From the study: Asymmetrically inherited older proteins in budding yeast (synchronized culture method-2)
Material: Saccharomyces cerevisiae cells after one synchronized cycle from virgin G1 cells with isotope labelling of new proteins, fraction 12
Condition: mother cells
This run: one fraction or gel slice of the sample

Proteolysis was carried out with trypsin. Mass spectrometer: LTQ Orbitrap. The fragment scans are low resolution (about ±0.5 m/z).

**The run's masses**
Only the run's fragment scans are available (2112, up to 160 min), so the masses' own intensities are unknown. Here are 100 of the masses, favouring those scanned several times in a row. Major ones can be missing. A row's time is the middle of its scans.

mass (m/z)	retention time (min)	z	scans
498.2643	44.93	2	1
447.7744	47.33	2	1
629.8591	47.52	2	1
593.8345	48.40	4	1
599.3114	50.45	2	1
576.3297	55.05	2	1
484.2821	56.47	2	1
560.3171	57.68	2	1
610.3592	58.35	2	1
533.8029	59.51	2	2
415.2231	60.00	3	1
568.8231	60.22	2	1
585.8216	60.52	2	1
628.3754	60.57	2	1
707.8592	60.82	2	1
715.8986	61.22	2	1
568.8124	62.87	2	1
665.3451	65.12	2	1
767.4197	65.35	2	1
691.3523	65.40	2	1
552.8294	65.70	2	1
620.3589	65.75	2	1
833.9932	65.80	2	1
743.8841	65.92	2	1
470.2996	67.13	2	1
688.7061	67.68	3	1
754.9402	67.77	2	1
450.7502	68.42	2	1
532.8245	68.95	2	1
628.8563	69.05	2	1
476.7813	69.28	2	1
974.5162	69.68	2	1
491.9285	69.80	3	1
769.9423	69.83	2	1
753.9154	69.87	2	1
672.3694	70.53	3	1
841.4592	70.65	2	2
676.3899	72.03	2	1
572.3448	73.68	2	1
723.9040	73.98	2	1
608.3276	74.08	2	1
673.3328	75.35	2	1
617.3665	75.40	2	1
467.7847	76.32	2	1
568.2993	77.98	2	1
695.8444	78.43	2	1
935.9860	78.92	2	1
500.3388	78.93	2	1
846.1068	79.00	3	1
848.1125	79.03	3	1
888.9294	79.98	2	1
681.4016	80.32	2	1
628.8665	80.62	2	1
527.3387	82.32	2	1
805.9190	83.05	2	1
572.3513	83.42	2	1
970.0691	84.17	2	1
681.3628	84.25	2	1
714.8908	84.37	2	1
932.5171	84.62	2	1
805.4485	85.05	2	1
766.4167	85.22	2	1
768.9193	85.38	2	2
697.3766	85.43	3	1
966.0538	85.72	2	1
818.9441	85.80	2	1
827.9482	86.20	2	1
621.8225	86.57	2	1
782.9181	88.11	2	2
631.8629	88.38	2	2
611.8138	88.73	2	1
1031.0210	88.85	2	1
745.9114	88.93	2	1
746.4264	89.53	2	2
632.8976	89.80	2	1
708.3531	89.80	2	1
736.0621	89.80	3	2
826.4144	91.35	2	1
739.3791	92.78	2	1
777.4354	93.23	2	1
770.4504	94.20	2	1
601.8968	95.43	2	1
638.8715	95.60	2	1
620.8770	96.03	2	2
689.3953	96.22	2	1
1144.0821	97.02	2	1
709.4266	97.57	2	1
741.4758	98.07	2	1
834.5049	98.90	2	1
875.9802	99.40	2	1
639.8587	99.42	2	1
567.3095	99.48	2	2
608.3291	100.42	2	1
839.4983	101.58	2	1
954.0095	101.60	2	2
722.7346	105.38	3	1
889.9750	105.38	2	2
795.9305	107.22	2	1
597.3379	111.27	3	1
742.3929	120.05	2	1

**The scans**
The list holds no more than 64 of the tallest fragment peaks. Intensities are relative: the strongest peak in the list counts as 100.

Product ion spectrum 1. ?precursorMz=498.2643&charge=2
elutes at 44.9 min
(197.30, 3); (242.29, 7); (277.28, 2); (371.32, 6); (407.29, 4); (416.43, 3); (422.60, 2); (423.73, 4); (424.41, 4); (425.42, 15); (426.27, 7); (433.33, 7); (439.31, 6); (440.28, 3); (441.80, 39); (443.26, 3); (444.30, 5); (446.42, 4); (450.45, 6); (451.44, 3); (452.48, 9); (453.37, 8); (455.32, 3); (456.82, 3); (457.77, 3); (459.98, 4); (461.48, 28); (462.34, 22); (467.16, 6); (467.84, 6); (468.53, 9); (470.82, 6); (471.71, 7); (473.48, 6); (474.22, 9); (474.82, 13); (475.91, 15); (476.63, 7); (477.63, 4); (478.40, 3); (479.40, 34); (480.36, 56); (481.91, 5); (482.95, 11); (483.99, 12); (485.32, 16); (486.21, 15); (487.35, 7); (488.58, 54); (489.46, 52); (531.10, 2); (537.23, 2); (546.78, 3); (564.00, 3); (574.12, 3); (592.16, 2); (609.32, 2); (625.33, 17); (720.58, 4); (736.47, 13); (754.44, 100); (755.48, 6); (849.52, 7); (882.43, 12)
Call: IKEWYEK (99%)
From: Keratin, type I cytoskeletal 10 (KRT10, P13645, Homo sapiens) (or a close relative), a common contaminant
Labelled peaks:
y3 +YEK: 439.31
y4 +W: 625.33
y5 +E: 754.44
y6 +K: 882.43
y6++: 441.80
b2 +IK: 242.29
b3 +E: 371.32
b5 +WY: 720.58
b6 +E: 849.52
b6++: 425.42
y5-H2O: 736.47
y3 isotope: 440.28
y5 isotope: 755.48

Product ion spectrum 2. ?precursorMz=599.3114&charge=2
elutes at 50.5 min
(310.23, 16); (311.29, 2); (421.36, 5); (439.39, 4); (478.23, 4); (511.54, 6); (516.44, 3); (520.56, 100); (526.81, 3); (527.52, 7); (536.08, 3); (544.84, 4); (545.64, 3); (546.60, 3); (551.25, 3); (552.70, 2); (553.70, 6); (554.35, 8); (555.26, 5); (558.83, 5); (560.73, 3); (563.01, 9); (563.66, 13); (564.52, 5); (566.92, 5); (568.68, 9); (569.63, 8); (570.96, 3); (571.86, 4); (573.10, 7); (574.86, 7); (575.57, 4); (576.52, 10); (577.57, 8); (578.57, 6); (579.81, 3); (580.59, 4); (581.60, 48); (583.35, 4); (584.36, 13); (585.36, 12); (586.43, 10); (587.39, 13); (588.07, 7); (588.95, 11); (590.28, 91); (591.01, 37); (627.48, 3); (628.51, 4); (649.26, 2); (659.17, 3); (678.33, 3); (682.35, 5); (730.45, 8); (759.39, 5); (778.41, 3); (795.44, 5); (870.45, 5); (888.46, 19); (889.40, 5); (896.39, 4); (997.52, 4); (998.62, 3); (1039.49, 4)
Call: ASPFLKDEYK (99%)
From: Elongation factor 1-gamma 1 (CAM1, P29547)
Labelled peaks:
y2 +YK: 310.23
y3 +E: 439.39
y4 +D: 554.35
y5 +K: 682.35
y6 +L: 795.44
y8 +PF: 1039.49
y8++: 520.56
y9++ +S: 563.66
b5: 516.44
b7 +KD: 759.39
b8 +E: 888.46
y6-NH3: 778.41
b6-NH3: 627.48
b8-H2O: 870.45
prec-H2O++: 590.28
b8 isotope: 889.40

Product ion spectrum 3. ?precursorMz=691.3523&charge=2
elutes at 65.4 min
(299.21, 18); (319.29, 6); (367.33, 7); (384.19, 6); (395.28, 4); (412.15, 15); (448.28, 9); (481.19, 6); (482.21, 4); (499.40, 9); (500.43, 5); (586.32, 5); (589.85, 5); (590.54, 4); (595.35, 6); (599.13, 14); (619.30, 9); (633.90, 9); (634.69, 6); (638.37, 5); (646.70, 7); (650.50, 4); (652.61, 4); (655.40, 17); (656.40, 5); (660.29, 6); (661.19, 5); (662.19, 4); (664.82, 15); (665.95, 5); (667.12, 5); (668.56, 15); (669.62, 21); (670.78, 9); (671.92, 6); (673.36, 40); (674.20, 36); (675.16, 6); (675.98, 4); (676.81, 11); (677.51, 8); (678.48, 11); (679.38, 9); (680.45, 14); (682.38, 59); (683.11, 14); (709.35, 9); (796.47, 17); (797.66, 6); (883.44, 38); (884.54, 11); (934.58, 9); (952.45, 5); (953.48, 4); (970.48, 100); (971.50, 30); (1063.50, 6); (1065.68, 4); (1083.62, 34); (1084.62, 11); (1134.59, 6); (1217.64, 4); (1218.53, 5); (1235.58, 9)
Call: ANLLSSSNFEATK (99%)
From: Cytochrome b-c1 complex subunit 1, mitochondrial (COR1, P07256)
Labelled peaks:
y3 +ATK: 319.29
y4 +E: 448.28
y5 +F: 595.35
y6 +N: 709.35
y7 +S: 796.47
y8 +S: 883.44
y9 +S: 970.48
y10 +L: 1083.62
y11++ +L: 599.13
b3 +ANL: 299.21
b4 +L: 412.15
b5 +S: 499.40
b6 +S: 586.32
b7 +S: 673.36
b9 +NF: 934.58
b10 +E: 1063.50
b11 +A: 1134.59
b12 +T: 1235.58
y9-H2O: 952.45
y10-H2O: 1065.68
b4-NH3: 395.28
b7-H2O: 655.40
b12-H2O: 1217.64
b12-NH3: 1218.53
prec-H2O++: 682.38
y7 isotope: 797.66
y8 isotope: 884.54
y9 isotope: 971.50
y10 isotope: 1084.62

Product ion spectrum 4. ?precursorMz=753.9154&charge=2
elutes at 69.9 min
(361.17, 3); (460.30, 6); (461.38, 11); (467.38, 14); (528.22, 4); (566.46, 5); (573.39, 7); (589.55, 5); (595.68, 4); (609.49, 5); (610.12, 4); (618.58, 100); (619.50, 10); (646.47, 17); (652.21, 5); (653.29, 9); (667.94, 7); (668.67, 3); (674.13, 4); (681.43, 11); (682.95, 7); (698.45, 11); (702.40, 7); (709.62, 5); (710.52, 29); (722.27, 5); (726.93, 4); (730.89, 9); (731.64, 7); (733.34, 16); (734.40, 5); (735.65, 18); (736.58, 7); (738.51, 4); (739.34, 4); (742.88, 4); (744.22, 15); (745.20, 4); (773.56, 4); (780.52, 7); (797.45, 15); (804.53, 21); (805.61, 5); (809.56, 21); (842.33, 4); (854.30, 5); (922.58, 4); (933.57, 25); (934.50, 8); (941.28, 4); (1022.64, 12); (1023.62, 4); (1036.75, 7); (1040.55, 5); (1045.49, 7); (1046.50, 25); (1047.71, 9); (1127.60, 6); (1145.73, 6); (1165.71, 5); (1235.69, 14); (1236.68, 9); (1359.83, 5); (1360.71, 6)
Call: AAQAENIVGSVSNLK(+6.02) (99%)
From: SEH-associated protein 4 (SEA4, P38164)
Labelled peaks:
y4: 467.38
y5 +V: 566.46
y6 +S: 653.29
y7 +G: 710.52
y8 +V: 809.56
y9 +I: 922.58
y10 +N: 1036.75
y11 +E: 1165.71
y12++ +A: 618.58
y13++ +Q: 682.95
b7: 698.45
b8 +V: 797.45
b11 +GSV: 1040.55
b12 +S: 1127.60
b7-NH3: 681.43
b8-NH3: 780.52
b11-H2O: 1022.64

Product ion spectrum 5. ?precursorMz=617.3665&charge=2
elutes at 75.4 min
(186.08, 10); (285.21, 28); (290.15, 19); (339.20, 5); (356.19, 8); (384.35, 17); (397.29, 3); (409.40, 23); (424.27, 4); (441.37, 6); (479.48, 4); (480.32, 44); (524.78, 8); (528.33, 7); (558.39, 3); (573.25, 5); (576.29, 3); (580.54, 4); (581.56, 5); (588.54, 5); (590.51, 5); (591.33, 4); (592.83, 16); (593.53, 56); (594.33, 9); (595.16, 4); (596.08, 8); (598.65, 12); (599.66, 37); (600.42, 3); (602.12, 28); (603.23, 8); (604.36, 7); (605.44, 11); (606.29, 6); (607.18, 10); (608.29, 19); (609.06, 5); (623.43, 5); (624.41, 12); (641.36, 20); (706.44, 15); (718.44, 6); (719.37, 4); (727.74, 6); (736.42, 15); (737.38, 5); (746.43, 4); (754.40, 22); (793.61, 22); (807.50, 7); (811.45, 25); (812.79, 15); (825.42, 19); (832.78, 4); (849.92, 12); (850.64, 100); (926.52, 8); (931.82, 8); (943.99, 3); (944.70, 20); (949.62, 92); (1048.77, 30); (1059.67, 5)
Call: GQVVGSIIALDR(+6.02) (99%)
From: Orotate phosphoribosyltransferase 1 (URA5, P13298)
Labelled peaks:
y3 +LDR(+6.02): 409.40
y4 +A: 480.32
y5 +I: 593.53
y6 +I: 706.44
y7 +S: 793.61
y7++: 397.29
y8 +G: 850.64
y9 +V: 949.62
y10 +V: 1048.77
b2 +GQ: 186.08
b3 +V: 285.21
b4 +V: 384.35
b5 +G: 441.37
b6 +S: 528.33
b7 +I: 641.36
b8 +I: 754.40
b9 +A: 825.42
b5-NH3: 424.27
b7-H2O: 623.43
b7-NH3: 624.41
b8-H2O: 736.42
b9-H2O: 807.50
a4: 356.19
prec-H2O++: 608.29

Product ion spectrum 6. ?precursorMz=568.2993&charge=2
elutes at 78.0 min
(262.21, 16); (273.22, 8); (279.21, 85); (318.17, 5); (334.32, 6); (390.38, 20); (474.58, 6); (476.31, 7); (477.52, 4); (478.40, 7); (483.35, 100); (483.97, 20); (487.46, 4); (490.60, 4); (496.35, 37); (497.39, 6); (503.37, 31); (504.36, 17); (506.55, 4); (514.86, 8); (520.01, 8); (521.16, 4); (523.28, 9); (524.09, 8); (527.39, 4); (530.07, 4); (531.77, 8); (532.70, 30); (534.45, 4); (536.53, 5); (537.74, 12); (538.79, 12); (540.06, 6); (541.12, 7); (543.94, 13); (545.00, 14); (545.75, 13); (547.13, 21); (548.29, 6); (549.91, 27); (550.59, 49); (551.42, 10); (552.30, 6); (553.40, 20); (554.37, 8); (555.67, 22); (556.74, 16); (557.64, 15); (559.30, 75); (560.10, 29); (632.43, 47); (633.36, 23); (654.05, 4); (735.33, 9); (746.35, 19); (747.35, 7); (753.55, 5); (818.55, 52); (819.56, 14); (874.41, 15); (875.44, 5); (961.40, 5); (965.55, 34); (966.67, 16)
Call: AVFWEIQSR (99%)
From: Pre-mRNA-splicing factor 8 (PRP8, P33334)
Labelled peaks:
y2 +SR: 262.21
y3 +Q: 390.38
y4 +I: 503.37
y5 +E: 632.43
y6 +W: 818.55
y7 +F: 965.55
y7++: 483.35
y8++ +V: 532.70
b3 +AVF: 318.17
b4 +W: 504.36
b6 +EI: 746.35
b7 +Q: 874.41
b8 +S: 961.40
a4: 476.31
prec-H2O++: 559.30
b6 isotope: 747.35
y6 isotope: 819.56
b7 isotope: 875.44
y7 isotope: 966.67

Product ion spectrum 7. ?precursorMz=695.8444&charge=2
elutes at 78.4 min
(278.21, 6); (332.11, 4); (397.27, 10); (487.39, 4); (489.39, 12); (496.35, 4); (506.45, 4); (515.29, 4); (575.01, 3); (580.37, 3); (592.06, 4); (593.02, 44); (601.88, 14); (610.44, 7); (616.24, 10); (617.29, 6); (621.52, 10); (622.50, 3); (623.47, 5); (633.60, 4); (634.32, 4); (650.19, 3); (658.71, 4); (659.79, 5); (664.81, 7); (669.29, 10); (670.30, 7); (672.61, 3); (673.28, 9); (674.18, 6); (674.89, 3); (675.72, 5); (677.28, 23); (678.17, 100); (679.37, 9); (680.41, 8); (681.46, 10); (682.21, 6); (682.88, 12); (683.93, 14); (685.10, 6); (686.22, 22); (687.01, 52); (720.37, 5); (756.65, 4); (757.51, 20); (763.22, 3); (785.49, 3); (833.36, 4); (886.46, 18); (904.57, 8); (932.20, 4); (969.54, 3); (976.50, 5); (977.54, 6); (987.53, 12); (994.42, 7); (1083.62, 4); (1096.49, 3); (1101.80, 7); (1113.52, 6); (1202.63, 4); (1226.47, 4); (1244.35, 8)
Call: GMTNTEFNVLMK(+6.02) (99%)
From: Palmitoyltransferase AKR1 (AKR1, P39010)
Labelled peaks:
y3 +LMK(+6.02): 397.27
y4 +V: 496.35
y5 +N: 610.44
y6 +F: 757.51
y7 +E: 886.46
y8 +T: 987.53
y10 +TN: 1202.63
y10++: 601.88
b6: 634.32
b9 +FNV: 994.42
y8-H2O: 969.54
y9-H2O: 1083.62
y10-H2O++: 593.02
b6-H2O: 616.24
b9-H2O: 976.50
prec-H2O++: 687.01

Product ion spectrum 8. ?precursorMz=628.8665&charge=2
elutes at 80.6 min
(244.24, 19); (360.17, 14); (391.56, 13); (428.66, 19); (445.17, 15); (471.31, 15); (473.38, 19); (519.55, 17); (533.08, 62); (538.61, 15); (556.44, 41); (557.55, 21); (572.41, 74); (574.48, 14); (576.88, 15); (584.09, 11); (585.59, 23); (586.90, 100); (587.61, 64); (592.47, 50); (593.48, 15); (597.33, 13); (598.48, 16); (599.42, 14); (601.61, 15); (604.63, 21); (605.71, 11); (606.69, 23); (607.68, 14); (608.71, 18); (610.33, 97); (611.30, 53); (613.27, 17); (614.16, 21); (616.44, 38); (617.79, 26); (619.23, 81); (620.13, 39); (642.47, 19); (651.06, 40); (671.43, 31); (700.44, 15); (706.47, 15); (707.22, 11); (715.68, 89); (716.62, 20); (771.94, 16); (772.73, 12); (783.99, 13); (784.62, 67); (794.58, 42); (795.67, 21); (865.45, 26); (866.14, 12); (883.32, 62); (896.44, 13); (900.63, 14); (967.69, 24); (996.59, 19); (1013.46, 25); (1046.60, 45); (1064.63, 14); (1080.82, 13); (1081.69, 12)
Call: LPYVLNAEIPK (99%)
From: Probable tubulin--tyrosine ligase PBY1 (PBY1, P38254)
Labelled peaks:
y2 +PK: 244.24
y6: 671.43
y7 +L: 784.62
y8 +V: 883.32
y9 +Y: 1046.60
y10++ +P: 572.41
b4: 473.38
b6 +LN: 700.44
b8 +AE: 900.63
b9 +I: 1013.46
b9-NH3: 996.59

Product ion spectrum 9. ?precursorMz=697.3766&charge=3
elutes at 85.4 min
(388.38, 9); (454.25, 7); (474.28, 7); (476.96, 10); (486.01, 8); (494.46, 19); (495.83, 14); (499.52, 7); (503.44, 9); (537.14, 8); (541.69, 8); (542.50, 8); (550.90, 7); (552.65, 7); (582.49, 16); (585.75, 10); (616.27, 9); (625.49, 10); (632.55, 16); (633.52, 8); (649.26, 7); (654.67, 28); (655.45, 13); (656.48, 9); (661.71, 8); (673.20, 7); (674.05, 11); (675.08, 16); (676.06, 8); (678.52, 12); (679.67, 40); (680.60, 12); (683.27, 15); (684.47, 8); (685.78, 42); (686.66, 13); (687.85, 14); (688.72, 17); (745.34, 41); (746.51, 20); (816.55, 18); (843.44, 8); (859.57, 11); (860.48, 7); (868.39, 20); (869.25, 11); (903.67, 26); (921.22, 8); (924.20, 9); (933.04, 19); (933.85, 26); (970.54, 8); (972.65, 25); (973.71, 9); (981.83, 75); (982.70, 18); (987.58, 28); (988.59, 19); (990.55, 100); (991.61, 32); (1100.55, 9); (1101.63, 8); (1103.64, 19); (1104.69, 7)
Call: KPEGAVYNQISSALEDLKK (99%)
From: SMY2 homolog 2 (SYH1, Q02875)
Labelled peaks:
y3 +LKK: 388.38
y4 +D: 503.44
y5 +E: 632.55
y7 +AL: 816.55
y8 +S: 903.67
y9 +S: 990.55
y9++: 495.83
y10 +I: 1103.64
y10++: 552.65
y16++: 868.39
y17++ +E: 933.04
y18++ +P: 981.83
b6: 582.49
b8 +YN: 859.57
b9 +Q: 987.58
b9++: 494.46
b10 +I: 1100.55
b10++: 550.90
y6 or b7: 745.34
y5 isotope: 633.52
b8 isotope: 860.48
b9 isotope: 988.59
y9 isotope: 991.61
y10 isotope: 1104.69

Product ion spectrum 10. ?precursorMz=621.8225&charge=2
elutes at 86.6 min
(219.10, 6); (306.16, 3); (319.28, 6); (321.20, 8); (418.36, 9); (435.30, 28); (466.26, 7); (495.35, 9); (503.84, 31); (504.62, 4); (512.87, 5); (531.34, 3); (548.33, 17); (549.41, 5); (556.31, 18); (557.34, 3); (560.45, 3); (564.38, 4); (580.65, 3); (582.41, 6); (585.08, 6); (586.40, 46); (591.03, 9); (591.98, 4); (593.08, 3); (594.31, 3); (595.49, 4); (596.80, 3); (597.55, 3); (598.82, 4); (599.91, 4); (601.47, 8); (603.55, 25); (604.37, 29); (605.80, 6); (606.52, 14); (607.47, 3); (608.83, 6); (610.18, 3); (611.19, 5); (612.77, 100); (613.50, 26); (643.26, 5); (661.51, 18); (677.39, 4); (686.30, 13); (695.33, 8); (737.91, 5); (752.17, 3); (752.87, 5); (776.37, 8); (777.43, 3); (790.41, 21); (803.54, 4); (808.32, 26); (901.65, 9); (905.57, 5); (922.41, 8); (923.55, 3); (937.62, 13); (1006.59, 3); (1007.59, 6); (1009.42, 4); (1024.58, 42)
Call: AFSFELLNSSK (99%)
From: Glutamate decarboxylase (GAD1, Q04792)
Labelled peaks:
y3 +SSK: 321.20
y5 +LN: 548.33
y6 +L: 661.51
y7 +E: 790.41
y8 +F: 937.62
y9 +S: 1024.58
y9++: 512.87
y10++ +F: 586.40
b2 +AF: 219.10
b3 +S: 306.16
b5 +FE: 582.41
b6 +L: 695.33
b7 +L: 808.32
b8 +N: 922.41
y5-NH3: 531.34
y9-H2O: 1006.59
y9-NH3: 1007.59
y9-H2O++: 503.84
b6-H2O: 677.39
y4 or b4-H2O: 435.30
prec-H2O++: 612.77
y5 isotope: 549.41
b8 isotope: 923.55

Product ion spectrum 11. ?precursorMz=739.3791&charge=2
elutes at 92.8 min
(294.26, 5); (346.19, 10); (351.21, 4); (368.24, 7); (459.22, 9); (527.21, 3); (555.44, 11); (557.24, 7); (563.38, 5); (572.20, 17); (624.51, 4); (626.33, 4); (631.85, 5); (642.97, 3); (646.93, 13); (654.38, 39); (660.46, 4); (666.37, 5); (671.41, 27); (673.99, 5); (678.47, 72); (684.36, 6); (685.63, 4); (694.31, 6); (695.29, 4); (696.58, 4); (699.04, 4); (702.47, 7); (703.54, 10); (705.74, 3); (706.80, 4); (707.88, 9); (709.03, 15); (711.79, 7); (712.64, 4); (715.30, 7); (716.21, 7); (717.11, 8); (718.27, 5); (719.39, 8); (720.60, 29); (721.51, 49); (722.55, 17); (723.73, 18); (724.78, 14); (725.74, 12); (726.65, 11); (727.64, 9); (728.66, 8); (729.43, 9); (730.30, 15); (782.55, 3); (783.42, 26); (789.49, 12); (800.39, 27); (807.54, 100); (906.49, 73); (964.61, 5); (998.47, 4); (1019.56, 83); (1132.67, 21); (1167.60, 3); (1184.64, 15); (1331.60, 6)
Call: ANC(+57.02)ILVEPTWFK (99%)
From: MIOREX complex component 3 (MRX3, P38172)
Labelled peaks:
y2 +FK: 294.26
y5 +PTW: 678.47
y6 +E: 807.54
y7 +V: 906.49
y8 +L: 1019.56
y9 +I: 1132.67
y10++ +C(+57.02): 646.93
b3 +ANC(+57.02): 346.19
b4 +I: 459.22
b5 +L: 572.20
b6 +V: 671.41
b7 +E: 800.39
b9 +PT: 998.47
b10 +W: 1184.64
b11 +F: 1331.60
y4-H2O: 563.38
y5-H2O: 660.46
y6-H2O: 789.49
b5-NH3: 555.44
b6-NH3: 654.38
b7-H2O: 782.55
b7-NH3: 783.42
b10-NH3: 1167.60
prec-H2O++: 730.30

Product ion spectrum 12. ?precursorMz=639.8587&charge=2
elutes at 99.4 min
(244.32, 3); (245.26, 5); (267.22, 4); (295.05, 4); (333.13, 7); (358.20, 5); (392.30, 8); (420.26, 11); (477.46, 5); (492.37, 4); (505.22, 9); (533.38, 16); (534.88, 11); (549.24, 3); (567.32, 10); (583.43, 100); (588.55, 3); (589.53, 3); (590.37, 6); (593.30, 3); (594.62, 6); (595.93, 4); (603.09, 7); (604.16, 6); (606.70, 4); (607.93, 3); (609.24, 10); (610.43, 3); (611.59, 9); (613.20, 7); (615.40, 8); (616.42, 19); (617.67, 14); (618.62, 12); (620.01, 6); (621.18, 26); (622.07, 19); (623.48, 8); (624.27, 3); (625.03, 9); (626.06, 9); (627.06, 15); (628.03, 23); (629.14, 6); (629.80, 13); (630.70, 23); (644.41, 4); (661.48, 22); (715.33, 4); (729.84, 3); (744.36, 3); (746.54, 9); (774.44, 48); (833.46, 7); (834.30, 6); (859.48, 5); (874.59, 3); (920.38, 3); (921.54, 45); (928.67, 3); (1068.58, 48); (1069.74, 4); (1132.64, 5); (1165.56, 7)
Call: LPFFLQLSGEK (99%)
From: U3 small nucleolar RNA-associated protein 21 (UTP21, Q06078)
Labelled peaks:
y3 +GEK: 333.13
y4 +S: 420.26
y5 +L: 533.38
y5++: 267.22
y6 +Q: 661.48
y7 +L: 774.44
y8 +F: 921.54
y9 +F: 1068.58
y9++: 534.88
y10++ +P: 583.43
b3 +LPF: 358.20
b4 +F: 505.22
b6 +LQ: 746.54
b7 +L: 859.48
b10 +SGE: 1132.64
y6-NH3: 644.41
b8-H2O: 928.67
a4: 477.46
a5: 590.37
y9 isotope: 1069.74

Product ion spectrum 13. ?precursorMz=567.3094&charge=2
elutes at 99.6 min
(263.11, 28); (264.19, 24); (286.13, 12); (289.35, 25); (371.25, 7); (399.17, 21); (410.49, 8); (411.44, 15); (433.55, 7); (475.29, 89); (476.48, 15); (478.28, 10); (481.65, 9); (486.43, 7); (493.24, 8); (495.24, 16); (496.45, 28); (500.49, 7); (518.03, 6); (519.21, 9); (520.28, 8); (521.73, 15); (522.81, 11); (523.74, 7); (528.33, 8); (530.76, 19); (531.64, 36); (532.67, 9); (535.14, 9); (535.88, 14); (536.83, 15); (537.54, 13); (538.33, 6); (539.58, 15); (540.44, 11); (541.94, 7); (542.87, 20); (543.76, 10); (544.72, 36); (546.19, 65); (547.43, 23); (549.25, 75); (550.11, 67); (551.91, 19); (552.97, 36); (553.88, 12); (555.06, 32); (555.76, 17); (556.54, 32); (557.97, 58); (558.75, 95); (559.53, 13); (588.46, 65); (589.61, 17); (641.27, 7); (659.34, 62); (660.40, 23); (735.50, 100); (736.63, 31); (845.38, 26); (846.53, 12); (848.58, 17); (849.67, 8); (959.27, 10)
Call: GDILFLWNR (99%)
From: Signal peptidase complex catalytic subunit SEC11 (SEC11, P15367)
Labelled peaks:
y2 +NR: 289.35
y3 +W: 475.29
y4 +L: 588.46
y5 +F: 735.50
y6 +L: 848.58
b3 +GDI: 286.13
b4 +L: 399.17
b5 +F: 546.19
b6 +L: 659.34
b7 +W: 845.38
b5-H2O: 528.33
b6-H2O: 641.27
a4: 371.25
prec-H2O++: 558.75
y3 isotope: 476.48
y4 isotope: 589.61
b6 isotope: 660.40
y5 isotope: 736.63
b7 isotope: 846.53
y6 isotope: 849.67

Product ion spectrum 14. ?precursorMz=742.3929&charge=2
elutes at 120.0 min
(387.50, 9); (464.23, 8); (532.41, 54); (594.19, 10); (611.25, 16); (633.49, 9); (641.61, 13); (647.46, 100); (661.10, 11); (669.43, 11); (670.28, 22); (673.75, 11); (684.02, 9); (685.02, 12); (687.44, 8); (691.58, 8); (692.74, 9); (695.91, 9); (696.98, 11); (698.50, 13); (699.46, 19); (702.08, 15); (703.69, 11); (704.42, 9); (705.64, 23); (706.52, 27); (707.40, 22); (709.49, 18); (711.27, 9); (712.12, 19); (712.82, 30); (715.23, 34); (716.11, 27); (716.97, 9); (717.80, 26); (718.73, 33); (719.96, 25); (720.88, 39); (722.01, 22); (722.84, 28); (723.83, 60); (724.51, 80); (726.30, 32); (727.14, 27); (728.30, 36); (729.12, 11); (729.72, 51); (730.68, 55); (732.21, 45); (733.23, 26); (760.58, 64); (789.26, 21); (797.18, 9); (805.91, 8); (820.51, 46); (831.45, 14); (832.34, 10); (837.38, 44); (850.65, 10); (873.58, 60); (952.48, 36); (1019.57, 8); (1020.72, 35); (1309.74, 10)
Call: AFNMFILDPIFR (99%)
From: Elongation factor 2 (EFT1, P32324)
Labelled peaks:
y4: 532.41
y5 +D: 647.46
y6 +L: 760.58
y7 +I: 873.58
y8 +F: 1020.72
y10++ +NM: 633.49
b4: 464.23
b5 +F: 611.25
b6 +I: 724.51
b7 +L: 837.38
b8 +D: 952.48
b11 +PIF: 1309.74
b5-NH3: 594.19
b6-H2O: 706.52

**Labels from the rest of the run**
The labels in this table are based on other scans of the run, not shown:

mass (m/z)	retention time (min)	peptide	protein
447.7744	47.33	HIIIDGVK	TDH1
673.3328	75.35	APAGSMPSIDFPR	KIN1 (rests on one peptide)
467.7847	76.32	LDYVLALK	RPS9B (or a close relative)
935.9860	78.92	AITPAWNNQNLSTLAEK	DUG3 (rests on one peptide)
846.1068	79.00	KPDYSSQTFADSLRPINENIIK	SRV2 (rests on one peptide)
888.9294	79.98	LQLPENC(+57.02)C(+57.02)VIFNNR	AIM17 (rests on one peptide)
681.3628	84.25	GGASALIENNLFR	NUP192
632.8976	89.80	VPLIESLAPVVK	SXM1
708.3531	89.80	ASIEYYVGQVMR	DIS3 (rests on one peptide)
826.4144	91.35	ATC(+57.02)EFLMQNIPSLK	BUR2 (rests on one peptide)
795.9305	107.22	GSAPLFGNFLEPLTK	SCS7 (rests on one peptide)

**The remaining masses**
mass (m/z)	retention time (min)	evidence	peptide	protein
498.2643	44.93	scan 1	IKEWYEK	KRT10 of Homo sapiens (or a close relative), a contaminant
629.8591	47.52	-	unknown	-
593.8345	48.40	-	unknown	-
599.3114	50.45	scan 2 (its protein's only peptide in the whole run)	ASPFLKDEYK	CAM1 (rests on one peptide)
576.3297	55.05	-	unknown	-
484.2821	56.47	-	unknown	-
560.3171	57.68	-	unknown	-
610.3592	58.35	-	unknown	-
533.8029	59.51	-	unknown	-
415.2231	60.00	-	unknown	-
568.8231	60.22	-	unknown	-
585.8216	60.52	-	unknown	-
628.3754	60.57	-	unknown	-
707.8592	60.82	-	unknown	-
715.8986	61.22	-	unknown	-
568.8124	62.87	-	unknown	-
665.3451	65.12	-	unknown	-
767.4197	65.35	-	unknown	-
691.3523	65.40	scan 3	ANLLSSSNFEATK	COR1
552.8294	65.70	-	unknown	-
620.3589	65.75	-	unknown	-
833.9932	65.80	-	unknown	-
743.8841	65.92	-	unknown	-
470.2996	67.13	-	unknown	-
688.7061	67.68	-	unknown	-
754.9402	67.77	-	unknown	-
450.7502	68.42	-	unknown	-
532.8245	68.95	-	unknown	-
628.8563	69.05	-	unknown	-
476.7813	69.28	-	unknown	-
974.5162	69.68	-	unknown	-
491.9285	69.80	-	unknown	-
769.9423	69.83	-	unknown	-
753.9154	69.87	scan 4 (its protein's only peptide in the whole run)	AAQAENIVGSVSNLK(+6.02)	SEA4 (rests on one peptide)
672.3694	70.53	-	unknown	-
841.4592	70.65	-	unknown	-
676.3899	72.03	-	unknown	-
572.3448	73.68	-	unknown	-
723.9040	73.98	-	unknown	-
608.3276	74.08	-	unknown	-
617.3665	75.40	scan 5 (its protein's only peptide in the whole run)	GQVVGSIIALDR(+6.02)	URA5 (rests on one peptide)
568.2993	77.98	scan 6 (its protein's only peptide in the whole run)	AVFWEIQSR	PRP8 (rests on one peptide)
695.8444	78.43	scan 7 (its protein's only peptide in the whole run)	GMTNTEFNVLMK(+6.02)	AKR1 (rests on one peptide)
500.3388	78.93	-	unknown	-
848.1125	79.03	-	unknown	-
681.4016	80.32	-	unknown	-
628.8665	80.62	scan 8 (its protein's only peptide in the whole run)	LPYVLNAEIPK	PBY1 (rests on one peptide)
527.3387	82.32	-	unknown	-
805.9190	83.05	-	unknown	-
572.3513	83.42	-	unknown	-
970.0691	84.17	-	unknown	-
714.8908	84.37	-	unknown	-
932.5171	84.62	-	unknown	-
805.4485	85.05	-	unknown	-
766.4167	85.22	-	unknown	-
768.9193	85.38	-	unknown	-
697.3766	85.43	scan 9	KPEGAVYNQISSALEDLKK	SYH1
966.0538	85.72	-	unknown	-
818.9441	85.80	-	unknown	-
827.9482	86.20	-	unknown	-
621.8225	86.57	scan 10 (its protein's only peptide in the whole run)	AFSFELLNSSK	GAD1 (rests on one peptide)
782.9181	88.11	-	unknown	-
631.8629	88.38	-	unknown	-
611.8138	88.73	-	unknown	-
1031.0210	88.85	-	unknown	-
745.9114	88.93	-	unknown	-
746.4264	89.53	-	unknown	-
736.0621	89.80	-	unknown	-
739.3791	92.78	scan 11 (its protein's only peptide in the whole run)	ANC(+57.02)ILVEPTWFK	MRX3 (rests on one peptide)
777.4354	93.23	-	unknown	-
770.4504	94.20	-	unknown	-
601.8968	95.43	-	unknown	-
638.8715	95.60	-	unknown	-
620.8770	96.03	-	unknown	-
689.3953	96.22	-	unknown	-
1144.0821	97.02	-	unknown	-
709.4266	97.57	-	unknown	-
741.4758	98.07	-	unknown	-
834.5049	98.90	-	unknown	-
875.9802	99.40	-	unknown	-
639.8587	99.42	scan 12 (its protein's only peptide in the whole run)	LPFFLQLSGEK	UTP21 (rests on one peptide)
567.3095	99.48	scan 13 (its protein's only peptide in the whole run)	GDILFLWNR	SEC11 (rests on one peptide)
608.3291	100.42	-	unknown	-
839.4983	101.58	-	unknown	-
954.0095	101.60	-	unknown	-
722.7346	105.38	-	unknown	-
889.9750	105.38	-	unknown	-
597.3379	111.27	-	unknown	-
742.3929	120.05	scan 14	AFNMFILDPIFR	EFT1

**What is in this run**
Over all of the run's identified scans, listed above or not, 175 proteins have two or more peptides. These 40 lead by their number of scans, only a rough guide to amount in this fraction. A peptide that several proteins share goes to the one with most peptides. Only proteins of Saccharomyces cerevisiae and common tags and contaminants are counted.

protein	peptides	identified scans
Phosphoglycerate kinase (PGK1, P00560)	4	35
Ribosome-associated molecular chaperone SSB2 (SSB2, P40150)	6	21
Multifunctional protein URA2 (URA2, P07259)	8	10
Heat shock protein 104 (HSP104, P31539)	7	10
Fructose-bisphosphate aldolase (FBA1, P14540)	4	10
Elongation factor 2 (EFT1, P32324)	5	9
Pyruvate kinase 1 (CDC19, P00549)	7	8
Importin subunit beta-4 (KAP123, P40069)	7	7
Fatty acid synthase subunit beta (FAS1, P07149)	6	7
Heat shock protein homolog SSE1 (SSE1, P32589)	3	7
S-adenosylmethionine synthase 2 (SAM2, P19358)	2	7
Fatty acid synthase subunit alpha (FAS2, P19097)	5	6
Ornithine aminotransferase (CAR2, P07991)	4	6
Elongation factor 1-alpha (TEF1, P02994)	2	6
Large ribosomal subunit protein uL11A (RPL12A, P0CX53)	2	6
Acetyl-CoA carboxylase (ACC1, Q00955)	4	5
Magnesium-activated aldehyde dehydrogenase, cytosolic (ALD6, P54115)	4	5
Keratin, type I cytoskeletal 10 (KRT10, P13645, Homo sapiens), a common contaminant	4	5
Pentafunctional AROM polypeptide (ARO1, P08566)	3	5
Mitochondrial import receptor subunit TOM70 (TOM70, P07213)	3	5
Ketol-acid reductoisomerase, mitochondrial (ILV5, P06168)	3	5
Large ribosomal subunit protein uL14A (RPL23A, P0CX41)	2	5
Lysine--tRNA ligase, cytoplasmic (KRS1, P15180)	4	4
ATP-dependent 6-phosphofructokinase subunit alpha (PFK1, P16861)	4	4
Adenosylhomocysteinase (SAH1, P39954)	4	4
Aldehyde dehydrogenase [NAD(P)+] 1 (ALD2, P47771)	4	4
ATP synthase subunit beta, mitochondrial (ATP2, P00830)	4	4
Cystathionine gamma-lyase (CYS3, P31373)	4	4
Protein SCP160 (SCP160, P06105)	4	4
Keratin, type II cytoskeletal 1 (KRT1, P04264, Homo sapiens), a common contaminant	4	4
Small ribosomal subunit protein uS3 (RPS3, P05750)	3	4
Glyceraldehyde-3-phosphate dehydrogenase 1 (TDH1, P00360)	3	4
UDP-N-acetylglucosamine pyrophosphorylase (QRI1, P43123)	3	4
Glutamate synthase [NADH] (GLT1, Q12680)	3	4
Dihydroxy-acid dehydratase, mitochondrial (ILV3, P39522)	3	4
Eukaryotic translation initiation factor 3 subunit C (NIP1, P32497)	3	4
Eukaryotic translation initiation factor 2 subunit gamma (GCD11, P32481)	3	4
3-isopropylmalate dehydratase (LEU1, P07264)	2	4
ATP-dependent 6-phosphofructokinase subunit beta (PFK2, P16862)	2	4
Cystathionine beta-synthase (CYS4, P32582)	3	3